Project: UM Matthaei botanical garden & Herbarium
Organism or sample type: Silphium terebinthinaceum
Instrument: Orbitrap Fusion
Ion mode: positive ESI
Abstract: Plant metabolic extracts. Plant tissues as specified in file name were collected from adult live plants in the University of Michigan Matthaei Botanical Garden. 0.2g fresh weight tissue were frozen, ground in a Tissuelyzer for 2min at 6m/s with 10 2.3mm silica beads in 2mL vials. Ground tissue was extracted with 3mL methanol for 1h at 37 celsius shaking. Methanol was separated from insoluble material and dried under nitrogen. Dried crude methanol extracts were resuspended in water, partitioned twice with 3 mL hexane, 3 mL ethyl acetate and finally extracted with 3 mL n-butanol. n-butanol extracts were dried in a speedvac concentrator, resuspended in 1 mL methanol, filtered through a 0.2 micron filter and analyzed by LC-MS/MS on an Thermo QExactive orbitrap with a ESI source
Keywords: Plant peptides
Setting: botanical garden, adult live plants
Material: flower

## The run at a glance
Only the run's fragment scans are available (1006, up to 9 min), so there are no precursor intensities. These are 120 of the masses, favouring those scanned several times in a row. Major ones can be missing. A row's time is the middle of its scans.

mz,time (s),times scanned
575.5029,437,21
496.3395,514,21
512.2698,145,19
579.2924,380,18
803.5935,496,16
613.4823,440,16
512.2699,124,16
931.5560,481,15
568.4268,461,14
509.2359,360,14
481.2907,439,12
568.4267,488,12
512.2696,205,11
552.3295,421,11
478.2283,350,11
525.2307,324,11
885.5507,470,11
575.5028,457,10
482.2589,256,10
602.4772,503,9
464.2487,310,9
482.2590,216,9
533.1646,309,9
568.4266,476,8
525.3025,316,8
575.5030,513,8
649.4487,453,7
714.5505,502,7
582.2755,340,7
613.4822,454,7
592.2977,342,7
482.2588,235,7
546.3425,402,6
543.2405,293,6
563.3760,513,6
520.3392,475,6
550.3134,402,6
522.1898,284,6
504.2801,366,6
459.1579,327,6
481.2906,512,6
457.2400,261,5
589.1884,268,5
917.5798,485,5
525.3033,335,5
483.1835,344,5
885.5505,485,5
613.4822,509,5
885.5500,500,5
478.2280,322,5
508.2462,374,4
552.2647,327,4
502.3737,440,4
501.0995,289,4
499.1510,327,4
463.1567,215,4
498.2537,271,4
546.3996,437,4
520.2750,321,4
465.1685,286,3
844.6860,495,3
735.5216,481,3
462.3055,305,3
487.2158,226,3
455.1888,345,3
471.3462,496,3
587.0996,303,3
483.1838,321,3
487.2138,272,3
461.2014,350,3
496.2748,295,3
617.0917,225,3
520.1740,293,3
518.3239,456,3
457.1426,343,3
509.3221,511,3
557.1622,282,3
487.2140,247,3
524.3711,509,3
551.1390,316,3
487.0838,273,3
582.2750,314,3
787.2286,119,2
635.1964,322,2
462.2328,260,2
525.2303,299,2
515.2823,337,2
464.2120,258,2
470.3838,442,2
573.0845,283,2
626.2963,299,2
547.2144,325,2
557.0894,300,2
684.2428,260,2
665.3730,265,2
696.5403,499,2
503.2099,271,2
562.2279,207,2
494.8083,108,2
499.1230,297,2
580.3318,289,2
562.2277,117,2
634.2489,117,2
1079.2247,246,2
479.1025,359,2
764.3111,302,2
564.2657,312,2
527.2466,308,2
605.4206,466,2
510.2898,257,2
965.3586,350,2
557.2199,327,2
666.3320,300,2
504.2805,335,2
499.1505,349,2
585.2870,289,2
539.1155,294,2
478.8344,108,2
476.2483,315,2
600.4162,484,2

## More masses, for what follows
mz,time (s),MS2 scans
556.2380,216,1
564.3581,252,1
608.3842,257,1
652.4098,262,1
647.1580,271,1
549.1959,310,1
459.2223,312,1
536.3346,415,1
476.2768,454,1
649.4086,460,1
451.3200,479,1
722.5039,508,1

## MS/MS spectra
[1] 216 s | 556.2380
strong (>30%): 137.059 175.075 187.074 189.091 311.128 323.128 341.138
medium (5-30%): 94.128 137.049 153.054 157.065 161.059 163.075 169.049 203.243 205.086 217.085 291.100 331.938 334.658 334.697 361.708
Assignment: Level 2: C26H34O12 | [M+NH4]+ | COc1cc(C(O)C2COC(c3ccc(OC4OC(CO)C(O)C(O)C4O)c(OC)c3)C2CO)ccc1O Stereochemistry is not determined.
Assigned peaks: 291.100 C19H15O3+; 217.085 C13H13O3+; 205.086 C12H13O3+; 189.091 C12H13O2+; 187.074 C12H11O2+; 175.075 C11H11O2+; 163.075 C10H11O2+; 157.065 C11H9O+; 153.054 C8H9O3+; 137.059 C8H9O2+

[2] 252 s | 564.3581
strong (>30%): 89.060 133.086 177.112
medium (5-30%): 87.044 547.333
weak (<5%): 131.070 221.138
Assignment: Putatively dodecaethylene glycol (C24H50O13, [M+NH4]+): OCCOCCOCCOCCOCCOCCOCCOCCOCCOCCOCCOCCO.
Assigned peaks: 547.333 C24H51O13+ (loss of NH3); 221.138 C10H21O5+ from *CCOCCOCCOCCOCCO; 177.112 C8H17O4+ from *CCOCCOCCOCCO; 133.086 C6H13O3+ from *CCOCCOCCO; 131.070 C6H11O3+; 89.060 C4H9O2+ from *CCOCCO; 87.044 C4H7O2+

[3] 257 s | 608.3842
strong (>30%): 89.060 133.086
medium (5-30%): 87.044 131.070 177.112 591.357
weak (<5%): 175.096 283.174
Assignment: Tentative: HO-PEG13-OH (C26H54O14, [M+NH4]+), OCCOCCOCCOCCOCCOCCOCCOCCOCCOCCOCCOCCOCCO, or a close isomer.
Assigned peaks: 177.112 C8H17O4+; 133.086 C6H13O3+; 89.060 C4H9O2+; 87.044 C4H7O2+

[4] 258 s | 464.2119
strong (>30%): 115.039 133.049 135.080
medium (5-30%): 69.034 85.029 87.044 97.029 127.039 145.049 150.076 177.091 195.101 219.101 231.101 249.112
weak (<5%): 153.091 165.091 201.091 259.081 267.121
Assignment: Tentatively COc1ccc(CCOC2OC(COC3OC(CO)C(O)C3O)C(O)C(O)C2O)cc1 or a related isomer (C20H30O11, [M+NH4]+). Estimated probability 0.51. Likely class: Organooxygen compounds.
Assigned peaks: 249.112 C14H17O4+; 231.101 C14H15O3+; 219.101 C13H15O3+; 201.091 C13H13O2+; 195.101 C11H15O3+; 177.091 C11H13O2+; 165.091 C10H13O2+; 150.076 C5H12NO4+; 145.049 C6H9O4+; 135.080 C9H11O+; 133.049 C5H9O4+; 127.039 C6H7O3+; 115.039 C5H7O3+; 97.029 C5H5O2+; 87.044 C4H7O2+; 85.029 C4H5O2+; 69.034 C4H5O+
Candidates for C20H30O11 [M+NH4]+, with the chance of each: COc1ccc(CCOC2OC(COC3OC(CO)C(O)C3O)C(O)C(O)C2O)cc1, p=0.36; COc1ccc(CCOC2OC(COC3OCC(O)C(O)C3O)C(O)C(O)C2O)cc1, p=0.04; none of these, p=0.60

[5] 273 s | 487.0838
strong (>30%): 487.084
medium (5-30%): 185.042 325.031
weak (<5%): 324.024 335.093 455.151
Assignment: Tentatively Hyperoside, O=c1c(OC2OC(CO)C(O)C(O)C2O)c(-c2ccc(O)c(O)c2)oc2cc(O)cc(O)c12 or a related isomer (C21H20O12, [M+Na]+). Estimated probability 0.65. Likely class: Flavonoids.
Assigned peaks: 487.084 C21H20NaO12+ precursor; 325.031 C15H10NaO7+; 324.024 C15H9NaO7+•; 185.042 C6H10NaO5+

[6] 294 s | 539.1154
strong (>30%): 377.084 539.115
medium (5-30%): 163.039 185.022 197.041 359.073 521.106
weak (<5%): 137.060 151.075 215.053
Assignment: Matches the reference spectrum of Isochlorogenic acid A. Formula C25H24O12, ion [M+Na]+, structure O=C(C=Cc1ccc(O)c(O)c1)OC1CC(O)(C(=O)O)CC(OC(=O)C=Cc2ccc(O)c(O)c2)C1O.
Assigned peaks: 539.115 C25H24NaO12+ precursor; 521.106 C25H22NaO11+ (loss of H2O); 377.084 C16H18NaO9+; 359.073 C16H16NaO8+; 215.053 C7H12NaO6+; 197.041 C7H10NaO5+; 185.022 C9H6NaO3+; 163.039 C9H7O3+ caffeoyl acylium

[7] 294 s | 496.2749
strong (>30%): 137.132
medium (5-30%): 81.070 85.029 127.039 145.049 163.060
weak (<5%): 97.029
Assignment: Tentatively Jasminoside N, CC(C)=CCCC(C)=CCOC1OC(COC2OC(CO)C(O)C(O)C2O)C(O)C(O)C1O or a related isomer (C22H38O11, [M+NH4]+). Estimated probability 0.51. Likely class: Prenol lipids.
Assigned peaks: 163.060 C6H11O5+; 145.049 C6H9O4+; 137.132 C10H17+; 127.039 C6H7O3+; 97.029 C5H5O2+; 85.029 C4H5O2+; 81.070 C6H9+
Candidates for C22H38O11 [M+NH4]+, with the chance of each: Jasminoside N, CC(C)=CCCC(C)=CCOC1OC(COC2OC(CO)C(O)C(O)C2O)C(O)C(O)C1O, p=0.12; C=CC(C)(CCC=C(C)C)OC1OC(CO)C(OC2OC(CO)C(O)C(O)C2O)C(O)C1O, p=0.09; CC(C)=CCCC(C)=CCOC1OC(CO)C(OC2OC(CO)C(O)C(O)C2O)C(O)C1O, p=0.06; C=CC(C)(CCC=C(C)C)OC1OC(COC2OC(CO)C(O)C(O)C2O)C(O)C(O)C1O (in silico), p=0.03; none of these, p=0.70

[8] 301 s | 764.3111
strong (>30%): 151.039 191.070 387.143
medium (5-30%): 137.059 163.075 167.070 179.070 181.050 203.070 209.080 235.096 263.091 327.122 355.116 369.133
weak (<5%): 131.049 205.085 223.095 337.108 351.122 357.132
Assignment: Tentatively COc1cc(C2OC(c3cc(OC)c(OC(CO)C(O)c4ccc(OC5OC(CO)C(O)C(O)C5O)c(OC)c4)c(OC)c3)C3COCC23)ccc1O or a related isomer (C37H46O16, [M+NH4]+). Estimated probability 0.52.
Assigned peaks: 387.143 C21H23O7+; 369.133 C21H21O6+; 327.122 C19H19O5+; 263.091 C14H15O5+; 235.096 C13H15O4+; 209.080 C11H13O4+; 203.070 C12H11O3+; 191.070 C11H11O3+; 181.050 C9H9O4+; 179.070 C10H11O3+; 167.070 C9H11O3+; 163.075 C10H11O2+; 151.039 C8H7O3+; 137.059 C8H9O2+

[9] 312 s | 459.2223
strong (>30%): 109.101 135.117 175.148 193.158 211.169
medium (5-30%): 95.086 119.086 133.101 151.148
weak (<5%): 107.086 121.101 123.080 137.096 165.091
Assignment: Tentatively CC1=CC(=O)CC(C)(C)C1CCC(C)OC1OC(COC(=O)CC(=O)O)C(O)C(O)C1O or a related isomer (C22H34O10, [M+H]+). Estimated probability 0.70. Likely class: Fatty Acyls.
Assigned peaks: 211.169 C13H23O2+; 193.158 C13H21O+; 175.148 C13H19+; 151.148 C11H19+; 135.117 C10H15+; 133.101 C10H13+; 121.101 C9H13+; 119.086 C9H11+; 109.101 C8H13+; 95.086 C7H11+

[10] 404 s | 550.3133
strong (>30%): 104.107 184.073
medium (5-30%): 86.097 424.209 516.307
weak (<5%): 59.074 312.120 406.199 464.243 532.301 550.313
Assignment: A weak lead: LPC 18:3;O2, C26H48NO9P, [M+H]+. Estimated probability 0.78.
Assigned peaks: 550.313 C26H49NO9P+ precursor; 424.209 C18H35NO8P+; 184.073 C5H15NO4P+; 104.107 C5H14NO+; 86.097 C5H12N+

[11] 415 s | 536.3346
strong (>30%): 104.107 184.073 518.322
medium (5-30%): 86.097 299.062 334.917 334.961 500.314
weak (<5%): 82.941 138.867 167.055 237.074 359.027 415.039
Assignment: A weak lead: LPC 18:2;O, C26H50NO8P, [M+H]+. Estimated probability 0.92.
Assigned peaks: 518.322 C26H49NO7P+ (loss of H2O); 500.314 C26H47NO6P+ (loss of 2 H2O); 184.073 C5H15NO4P+; 104.107 C5H14NO+; 86.097 C5H12N+

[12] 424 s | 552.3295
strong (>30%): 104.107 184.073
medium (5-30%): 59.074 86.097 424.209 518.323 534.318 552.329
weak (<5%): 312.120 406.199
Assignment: A weak lead: LPC 18:2;O2, C26H50NO9P, [M+H]+. Estimated probability 0.91.
Assigned peaks: 552.329 C26H51NO9P+ precursor; 534.318 C26H49NO8P+ (loss of H2O); 424.209 C18H35NO8P+; 184.073 C5H15NO4P+; 104.107 C5H14NO+; 86.097 C5H12N+

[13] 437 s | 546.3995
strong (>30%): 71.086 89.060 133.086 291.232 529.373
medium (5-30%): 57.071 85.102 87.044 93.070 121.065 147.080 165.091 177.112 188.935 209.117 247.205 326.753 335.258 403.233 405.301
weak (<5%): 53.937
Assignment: Tentatively CCCCCCCCCc1ccc(OCCOCCOCCOCCOCCOCCOCCO)cc1 (C29H52O8, [M+NH4]+). Estimated probability 0.55. Likely class: Phenol ethers.
Assigned peaks: 529.373 C29H53O8+ (loss of NH3); 403.233 C20H35O8+; 291.232 C19H31O2+; 247.205 C17H27O+; 209.117 C12H17O3+; 165.091 C10H13O2+; 147.080 C10H11O+; 121.065 C8H9O+; 93.070 C7H9+; 87.044 C4H7O2+; 85.102 C6H13+; 71.086 C5H11+; 57.071 C4H9+
Candidates for C29H52O8 [M+NH4]+, with the chance of each: CCCCCCCCCc1ccc(OCCOCCOCCOCCOCCOCCOCCO)cc1, p=0.55; CCCCCCC(C)(C)c1ccc(OCCOCCOCCOCCOCCOCCOCCO)cc1, p=0.09; CCC(C)CCC(CC)c1ccc(OCCOCCOCCOCCOCCOCCOCCO)cc1, p=0.04; none of these, p=0.32

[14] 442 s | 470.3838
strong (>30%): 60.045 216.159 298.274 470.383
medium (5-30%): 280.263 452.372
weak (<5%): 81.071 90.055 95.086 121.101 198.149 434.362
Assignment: A weak lead: Cer 27:2;O4, C27H51NO5, [M+H]+. Estimated probability 0.58.
Assigned peaks: 470.383 C27H52NO5+ precursor; 452.372 C27H50NO4+ (loss of H2O); 298.274 C18H36NO2+; 280.263 C18H34NO+; 216.159 C11H22NO3+; 198.149 C11H20NO2+; 95.086 C7H11+; 81.071 C6H9+; 60.045 C2H6NO+

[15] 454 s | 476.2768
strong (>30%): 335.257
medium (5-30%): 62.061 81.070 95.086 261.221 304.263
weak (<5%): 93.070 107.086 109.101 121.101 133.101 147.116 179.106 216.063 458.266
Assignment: Fragments are those of a lysophosphatidylethanolamine. Mass fits LPE 18:3, C23H42NO7P, as [M+H]+.
Assigned peaks: 458.266 C23H41NO6P+ (loss of H2O); 335.257 C21H35O3+; 304.263 C20H34NO+; 261.221 C18H29O+; 179.106 C11H15O2+; 121.101 C9H13+; 95.086 C7H11+; 81.070 C6H9+; 62.061 C2H8NO+

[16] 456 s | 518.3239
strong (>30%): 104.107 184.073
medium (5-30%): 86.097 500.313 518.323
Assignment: Fragments are those of a lysophosphatidylcholine. Mass fits LPC 18:3, C26H48NO7P, as [M+H]+.
Assigned peaks: 518.323 C26H49NO7P+ precursor; 500.313 C26H47NO6P+ (loss of H2O); 184.073 C5H15NO4P+; 104.107 C5H14NO+; 86.097 C5H12N+

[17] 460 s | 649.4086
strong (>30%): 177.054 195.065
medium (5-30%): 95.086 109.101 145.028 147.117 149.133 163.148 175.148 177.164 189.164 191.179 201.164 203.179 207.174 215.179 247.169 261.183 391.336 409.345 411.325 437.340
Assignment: Tentatively Eucalyptolic acid, COc1cc(C=CC(=O)OC2C(O)CC3(C)C(CCC4(C)C3CC=C3C5CC(C)(C)CCC5(C(=O)O)CCC34C)C2(C)C)ccc1O or a related isomer (C40H56O7, [M+H]+). Estimated probability 0.52. Likely class: Prenol lipids.
Assigned peaks: 437.340 C30H45O2+; 411.325 C28H43O2+; 391.336 C29H43+; 247.169 C16H23O2+; 215.179 C16H23+; 207.174 C14H23O+; 203.179 C15H23+; 201.164 C15H21+; 195.065 C10H11O4+; 191.179 C14H23+; 189.164 C14H21+; 177.164 C13H21+; 177.054 C10H9O3+; 175.148 C13H19+; 163.148 C12H19+; 149.133 C11H17+; 147.117 C11H15+; 145.028 C9H5O2+; 109.101 C8H13+; 95.086 C7H11+

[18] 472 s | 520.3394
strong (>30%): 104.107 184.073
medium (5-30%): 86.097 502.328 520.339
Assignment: lysophosphatidylcholine; LPC 18:2; C26H50NO7P; [M+H]+.
Assigned peaks: 520.339 C26H51NO7P+ precursor; 502.328 C26H49NO6P+ (loss of H2O); 184.073 C5H15NO4P+; 104.107 C5H14NO+; 86.097 C5H12N+

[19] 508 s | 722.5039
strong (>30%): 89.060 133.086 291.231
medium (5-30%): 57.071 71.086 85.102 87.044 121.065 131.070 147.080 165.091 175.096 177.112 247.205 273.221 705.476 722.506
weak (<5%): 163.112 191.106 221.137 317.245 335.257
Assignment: Tentatively CCCCCCCCCc1ccc(OCCOCCOCCOCCOCCOCCOCCOCCOCCOCCOCCO)cc1 or a related isomer (C37H68O12, [M+NH4]+). Estimated probability 0.52. Likely class: Phenol ethers.
Assigned peaks: 722.506 C37H72NO12+ precursor; 705.476 C37H69O12+ (loss of NH3); 291.231 C19H31O2+; 273.221 C19H29O+; 247.205 C17H27O+; 191.106 C12H15O2+; 177.112 C8H17O4+; 175.096 C8H15O4+; 165.091 C10H13O2+; 147.080 C10H11O+; 133.086 C6H13O3+; 131.070 C6H11O3+; 121.065 C8H9O+; 89.060 C4H9O2+; 87.044 C4H7O2+; 85.102 C6H13+; 71.086 C5H11+; 57.071 C4H9+
Candidates for C37H68O12 [M+NH4]+, with the chance of each: CCCCCCCCCc1ccc(OCCOCCOCCOCCOCCOCCOCCOCCOCCOCCOCCO)cc1, p=0.37; CCCCCCC(C)(C)c1ccc(OCCOCCOCCOCCOCCOCCOCCOCCOCCOCCOCCO)cc1, p=0.11; CCC(C)CCC(CC)c1ccc(OCCOCCOCCOCCOCCOCCOCCOCCOCCOCCOCCO)cc1, p=0.06; none of these, p=0.46

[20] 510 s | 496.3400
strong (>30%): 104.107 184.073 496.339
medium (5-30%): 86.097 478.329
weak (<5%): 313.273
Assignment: Fragments are those of a lysophosphatidylcholine. Mass fits LPC 16:0, C24H50NO7P, as [M+H]+. The spectrum gives chain length, not branching or attachment site.
Assigned peaks: 496.339 C24H51NO7P+ precursor; 478.329 C24H49NO6P+ (loss of H2O); 184.073 C5H15NO4P+; 104.107 C5H14NO+; 86.097 C5H12N+

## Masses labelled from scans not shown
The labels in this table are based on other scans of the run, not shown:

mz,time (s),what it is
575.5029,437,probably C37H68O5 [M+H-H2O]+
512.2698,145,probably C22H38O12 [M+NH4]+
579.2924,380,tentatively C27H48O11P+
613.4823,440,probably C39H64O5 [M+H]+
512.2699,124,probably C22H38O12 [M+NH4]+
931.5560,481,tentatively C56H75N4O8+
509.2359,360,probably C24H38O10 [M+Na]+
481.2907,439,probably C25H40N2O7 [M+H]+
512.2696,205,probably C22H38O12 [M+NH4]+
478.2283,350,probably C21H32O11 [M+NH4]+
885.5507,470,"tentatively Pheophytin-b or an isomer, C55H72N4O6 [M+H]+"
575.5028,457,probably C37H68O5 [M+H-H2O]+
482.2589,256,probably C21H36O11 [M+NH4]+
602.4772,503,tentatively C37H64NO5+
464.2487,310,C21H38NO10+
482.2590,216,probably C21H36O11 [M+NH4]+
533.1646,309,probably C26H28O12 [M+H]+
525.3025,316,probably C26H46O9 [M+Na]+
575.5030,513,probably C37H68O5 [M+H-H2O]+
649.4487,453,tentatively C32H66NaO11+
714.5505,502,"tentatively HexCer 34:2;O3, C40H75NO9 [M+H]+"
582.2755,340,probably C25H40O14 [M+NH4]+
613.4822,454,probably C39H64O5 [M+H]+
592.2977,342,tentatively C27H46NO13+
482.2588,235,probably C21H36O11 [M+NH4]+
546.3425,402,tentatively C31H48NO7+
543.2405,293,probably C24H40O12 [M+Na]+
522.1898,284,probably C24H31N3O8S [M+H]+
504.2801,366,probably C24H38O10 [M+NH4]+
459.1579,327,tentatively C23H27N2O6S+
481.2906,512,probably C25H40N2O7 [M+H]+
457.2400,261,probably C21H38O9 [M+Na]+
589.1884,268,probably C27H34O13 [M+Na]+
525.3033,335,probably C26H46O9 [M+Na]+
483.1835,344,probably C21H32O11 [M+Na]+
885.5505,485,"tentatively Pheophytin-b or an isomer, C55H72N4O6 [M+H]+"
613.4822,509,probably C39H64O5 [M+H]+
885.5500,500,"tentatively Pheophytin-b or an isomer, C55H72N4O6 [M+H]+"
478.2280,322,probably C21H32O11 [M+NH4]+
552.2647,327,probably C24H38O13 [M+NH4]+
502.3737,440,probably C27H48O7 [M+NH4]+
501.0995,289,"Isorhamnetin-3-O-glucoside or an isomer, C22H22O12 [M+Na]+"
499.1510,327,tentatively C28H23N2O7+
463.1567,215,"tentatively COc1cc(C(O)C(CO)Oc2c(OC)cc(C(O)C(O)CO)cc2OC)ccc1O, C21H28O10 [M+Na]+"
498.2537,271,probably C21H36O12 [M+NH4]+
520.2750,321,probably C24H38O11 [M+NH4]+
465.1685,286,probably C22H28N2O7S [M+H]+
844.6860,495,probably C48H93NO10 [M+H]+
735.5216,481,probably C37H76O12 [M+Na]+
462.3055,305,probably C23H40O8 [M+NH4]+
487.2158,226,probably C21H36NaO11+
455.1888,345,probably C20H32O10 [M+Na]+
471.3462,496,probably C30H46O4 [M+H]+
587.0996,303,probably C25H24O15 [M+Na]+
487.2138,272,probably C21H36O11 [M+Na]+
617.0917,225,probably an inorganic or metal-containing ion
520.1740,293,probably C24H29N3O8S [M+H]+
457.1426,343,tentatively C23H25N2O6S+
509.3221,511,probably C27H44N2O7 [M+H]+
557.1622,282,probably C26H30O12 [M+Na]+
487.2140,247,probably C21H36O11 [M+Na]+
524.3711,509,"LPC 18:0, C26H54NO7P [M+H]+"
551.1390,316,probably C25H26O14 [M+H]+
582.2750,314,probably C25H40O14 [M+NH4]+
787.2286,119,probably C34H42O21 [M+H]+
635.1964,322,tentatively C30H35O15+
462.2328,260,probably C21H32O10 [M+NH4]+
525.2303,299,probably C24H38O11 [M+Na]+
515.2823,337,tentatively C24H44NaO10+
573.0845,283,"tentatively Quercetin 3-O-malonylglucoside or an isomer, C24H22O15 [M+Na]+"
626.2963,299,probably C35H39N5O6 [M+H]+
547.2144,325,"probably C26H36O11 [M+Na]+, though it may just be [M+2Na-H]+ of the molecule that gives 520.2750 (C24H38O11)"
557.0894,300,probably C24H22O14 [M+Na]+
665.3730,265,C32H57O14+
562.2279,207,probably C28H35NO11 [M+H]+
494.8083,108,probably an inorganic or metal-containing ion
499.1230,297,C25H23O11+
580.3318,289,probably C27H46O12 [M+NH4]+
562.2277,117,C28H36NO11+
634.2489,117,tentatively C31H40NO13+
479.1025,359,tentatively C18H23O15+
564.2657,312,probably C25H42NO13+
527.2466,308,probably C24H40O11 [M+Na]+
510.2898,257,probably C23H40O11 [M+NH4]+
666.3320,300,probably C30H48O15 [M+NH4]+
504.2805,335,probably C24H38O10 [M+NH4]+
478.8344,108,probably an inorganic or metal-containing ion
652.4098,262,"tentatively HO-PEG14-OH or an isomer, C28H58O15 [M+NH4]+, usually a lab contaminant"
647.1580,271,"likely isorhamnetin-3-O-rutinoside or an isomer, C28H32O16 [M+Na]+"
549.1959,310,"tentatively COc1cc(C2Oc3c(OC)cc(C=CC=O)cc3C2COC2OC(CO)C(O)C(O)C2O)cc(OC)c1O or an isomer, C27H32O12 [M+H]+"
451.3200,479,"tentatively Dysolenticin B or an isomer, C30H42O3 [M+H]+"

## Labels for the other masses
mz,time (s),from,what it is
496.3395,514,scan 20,"LPC 16:0, C24H50NO7P [M+H]+"
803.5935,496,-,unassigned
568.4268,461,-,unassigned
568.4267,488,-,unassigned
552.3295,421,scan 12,"tentatively LPC 18:2;O2, C26H50NO9P [M+H]+"
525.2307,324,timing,probably [M+Na]+ of the molecule that gives 520.2750 (C24H38O11)
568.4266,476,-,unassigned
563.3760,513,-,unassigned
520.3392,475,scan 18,"LPC 18:2, C26H50NO7P [M+H]+"
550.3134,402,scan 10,"tentatively LPC 18:3;O2, C26H48NO9P [M+H]+"
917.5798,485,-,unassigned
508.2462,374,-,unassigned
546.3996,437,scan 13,"tentatively CCCCCCCCCc1ccc(OCCOCCOCCOCCOCCOCCOCCO)cc1, C29H52O8 [M+NH4]+, usually a lab contaminant"
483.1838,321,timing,probably [M+Na]+ of the molecule that gives 478.2280 (C21H32O11)
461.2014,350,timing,probably [M+H]+ of the molecule that gives 478.2283 (C21H32O11)
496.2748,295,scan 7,"tentatively Jasminoside N or an isomer, C22H38O11 [M+NH4]+"
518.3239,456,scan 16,"LPC 18:3, C26H48NO7P [M+H]+"
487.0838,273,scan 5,"tentatively Hyperoside or an isomer, C21H20O12 [M+Na]+"
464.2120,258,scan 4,"tentatively COc1ccc(CCOC2OC(COC3OC(CO)C(O)C3O)C(O)C(O)C2O)cc1 or an isomer, C20H30O11 [M+NH4]+"
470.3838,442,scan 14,"tentatively Cer 27:2;O4, C27H51NO5 [M+H]+"
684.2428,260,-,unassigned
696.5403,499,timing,probably [M+H-H2O]+ of the molecule that gives 714.5505 (tentatively HexCer 34:2;O3)
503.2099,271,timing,probably [M+Na]+ of the molecule that gives 498.2537 (C21H36O12)
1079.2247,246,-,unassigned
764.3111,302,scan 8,"tentatively COc1cc(C2OC(c3cc(OC)c(OC(CO)C(O)c4ccc(OC5OC(CO)C(O)C(O)C5O)c(OC)c4)c(OC)c3)C3COCC23)ccc1O or an isomer, C37H46O16 [M+NH4]+"
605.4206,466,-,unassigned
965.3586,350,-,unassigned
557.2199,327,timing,probably [M+Na]+ of the molecule that gives 552.2647 (C24H38O13)
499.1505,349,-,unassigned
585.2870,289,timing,probably [M+Na]+ of the molecule that gives 580.3318 (C27H46O12)
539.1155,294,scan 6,"putatively Isochlorogenic acid A, C25H24O12 [M+Na]+"
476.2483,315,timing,probably [M+NH4]+ of the molecule that gives 459.2223 (C22H34O10)
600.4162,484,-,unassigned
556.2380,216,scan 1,"putatively COc1cc(C(O)C2COC(c3ccc(OC4OC(CO)C(O)C(O)C4O)c(OC)c3)C2CO)ccc1O or an isomer, C26H34O12 [M+NH4]+"
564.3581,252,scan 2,"putatively dodecaethylene glycol, C24H50O13 [M+NH4]+, usually a lab contaminant"
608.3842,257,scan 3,"tentatively HO-PEG13-OH or an isomer, C26H54O14 [M+NH4]+, usually a lab contaminant"
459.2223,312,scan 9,"tentatively CC1=CC(=O)CC(C)(C)C1CCC(C)OC1OC(COC(=O)CC(=O)O)C(O)C(O)C1O or an isomer, C22H34O10 [M+H]+"
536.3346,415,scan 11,"tentatively LPC 18:2;O, C26H50NO8P [M+H]+"
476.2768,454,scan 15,"LPE 18:3, C23H42NO7P [M+H]+"
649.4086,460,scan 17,"tentatively Eucalyptolic acid or an isomer, C40H56O7 [M+H]+"
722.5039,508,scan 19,"tentatively CCCCCCCCCc1ccc(OCCOCCOCCOCCOCCOCCOCCOCCOCCOCCOCCO)cc1 or an isomer, C37H68O12 [M+NH4]+, usually a lab contaminant"

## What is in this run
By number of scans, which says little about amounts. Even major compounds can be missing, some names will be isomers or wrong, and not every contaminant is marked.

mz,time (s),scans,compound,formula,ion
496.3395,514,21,LPC 16:0,C24H50NO7P,[M+H]+
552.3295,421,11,tentatively LPC 18:2;O2,C26H50NO9P,[M+H]+
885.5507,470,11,tentatively Pheophytin-b or an isomer,C55H72N4O6,[M+H]+
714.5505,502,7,tentatively HexCer 34:2;O3,C40H75NO9,[M+H]+
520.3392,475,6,LPC 18:2,C26H50NO7P,[M+H]+
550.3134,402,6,tentatively LPC 18:3;O2,C26H48NO9P,[M+H]+
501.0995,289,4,Isorhamnetin-3-O-glucoside or an isomer,C22H22O12,[M+Na]+
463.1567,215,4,tentatively COc1cc(C(O)C(CO)Oc2c(OC)cc(C(O)C(O)CO)cc2OC)ccc1O,C21H28O10,[M+Na]+
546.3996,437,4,"tentatively CCCCCCCCCc1ccc(OCCOCCOCCOCCOCCOCCOCCO)cc1, usually a lab contaminant",C29H52O8,[M+NH4]+
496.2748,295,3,tentatively Jasminoside N or an isomer,C22H38O11,[M+NH4]+
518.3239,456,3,LPC 18:3,C26H48NO7P,[M+H]+
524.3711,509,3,LPC 18:0,C26H54NO7P,[M+H]+
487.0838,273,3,tentatively Hyperoside or an isomer,C21H20O12,[M+Na]+
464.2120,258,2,tentatively COc1ccc(CCOC2OC(COC3OC(CO)C(O)C3O)C(O)C(O)C2O)cc1 or an isomer,C20H30O11,[M+NH4]+
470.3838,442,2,tentatively Cer 27:2;O4,C27H51NO5,[M+H]+
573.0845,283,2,tentatively Quercetin 3-O-malonylglucoside or an isomer,C24H22O15,[M+Na]+
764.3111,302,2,tentatively COc1cc(C2OC(c3cc(OC)c(OC(CO)C(O)c4ccc(OC5OC(CO)C(O)C(O)C5O)c(OC)c4)c(OC)c3)C3COCC23)ccc1O or an isomer,C37H46O16,[M+NH4]+
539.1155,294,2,putatively Isochlorogenic acid A,C25H24O12,[M+Na]+
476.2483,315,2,tentatively CC1=CC(=O)CC(C)(C)C1CCC(C)OC1OC(COC(=O)CC(=O)O)C(O)C(O)C1O or an isomer,C22H34O10,probably [M+NH4]+
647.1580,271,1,likely isorhamnetin-3-O-rutinoside or an isomer,C28H32O16,[M+Na]+
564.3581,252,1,"putatively dodecaethylene glycol, usually a lab contaminant",C24H50O13,[M+NH4]+
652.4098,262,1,"tentatively HO-PEG14-OH or an isomer, usually a lab contaminant",C28H58O15,[M+NH4]+
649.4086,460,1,tentatively Eucalyptolic acid or an isomer,C40H56O7,[M+H]+
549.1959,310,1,tentatively COc1cc(C2Oc3c(OC)cc(C=CC=O)cc3C2COC2OC(CO)C(O)C(O)C2O)cc(OC)c1O or an isomer,C27H32O12,[M+H]+
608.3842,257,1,"tentatively HO-PEG13-OH or an isomer, usually a lab contaminant",C26H54O14,[M+NH4]+
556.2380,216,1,putatively COc1cc(C(O)C2COC(c3ccc(OC4OC(CO)C(O)C(O)C4O)c(OC)c3)C2CO)ccc1O or an isomer,C26H34O12,[M+NH4]+
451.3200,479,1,tentatively Dysolenticin B or an isomer,C30H42O3,[M+H]+
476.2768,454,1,LPE 18:3,C23H42NO7P,[M+H]+
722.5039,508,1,"tentatively CCCCCCCCCc1ccc(OCCOCCOCCOCCOCCOCCOCCOCCOCCOCCOCCO)cc1 or an isomer, usually a lab contaminant",C37H68O12,[M+NH4]+
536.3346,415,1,tentatively LPC 18:2;O,C26H50NO8P,[M+H]+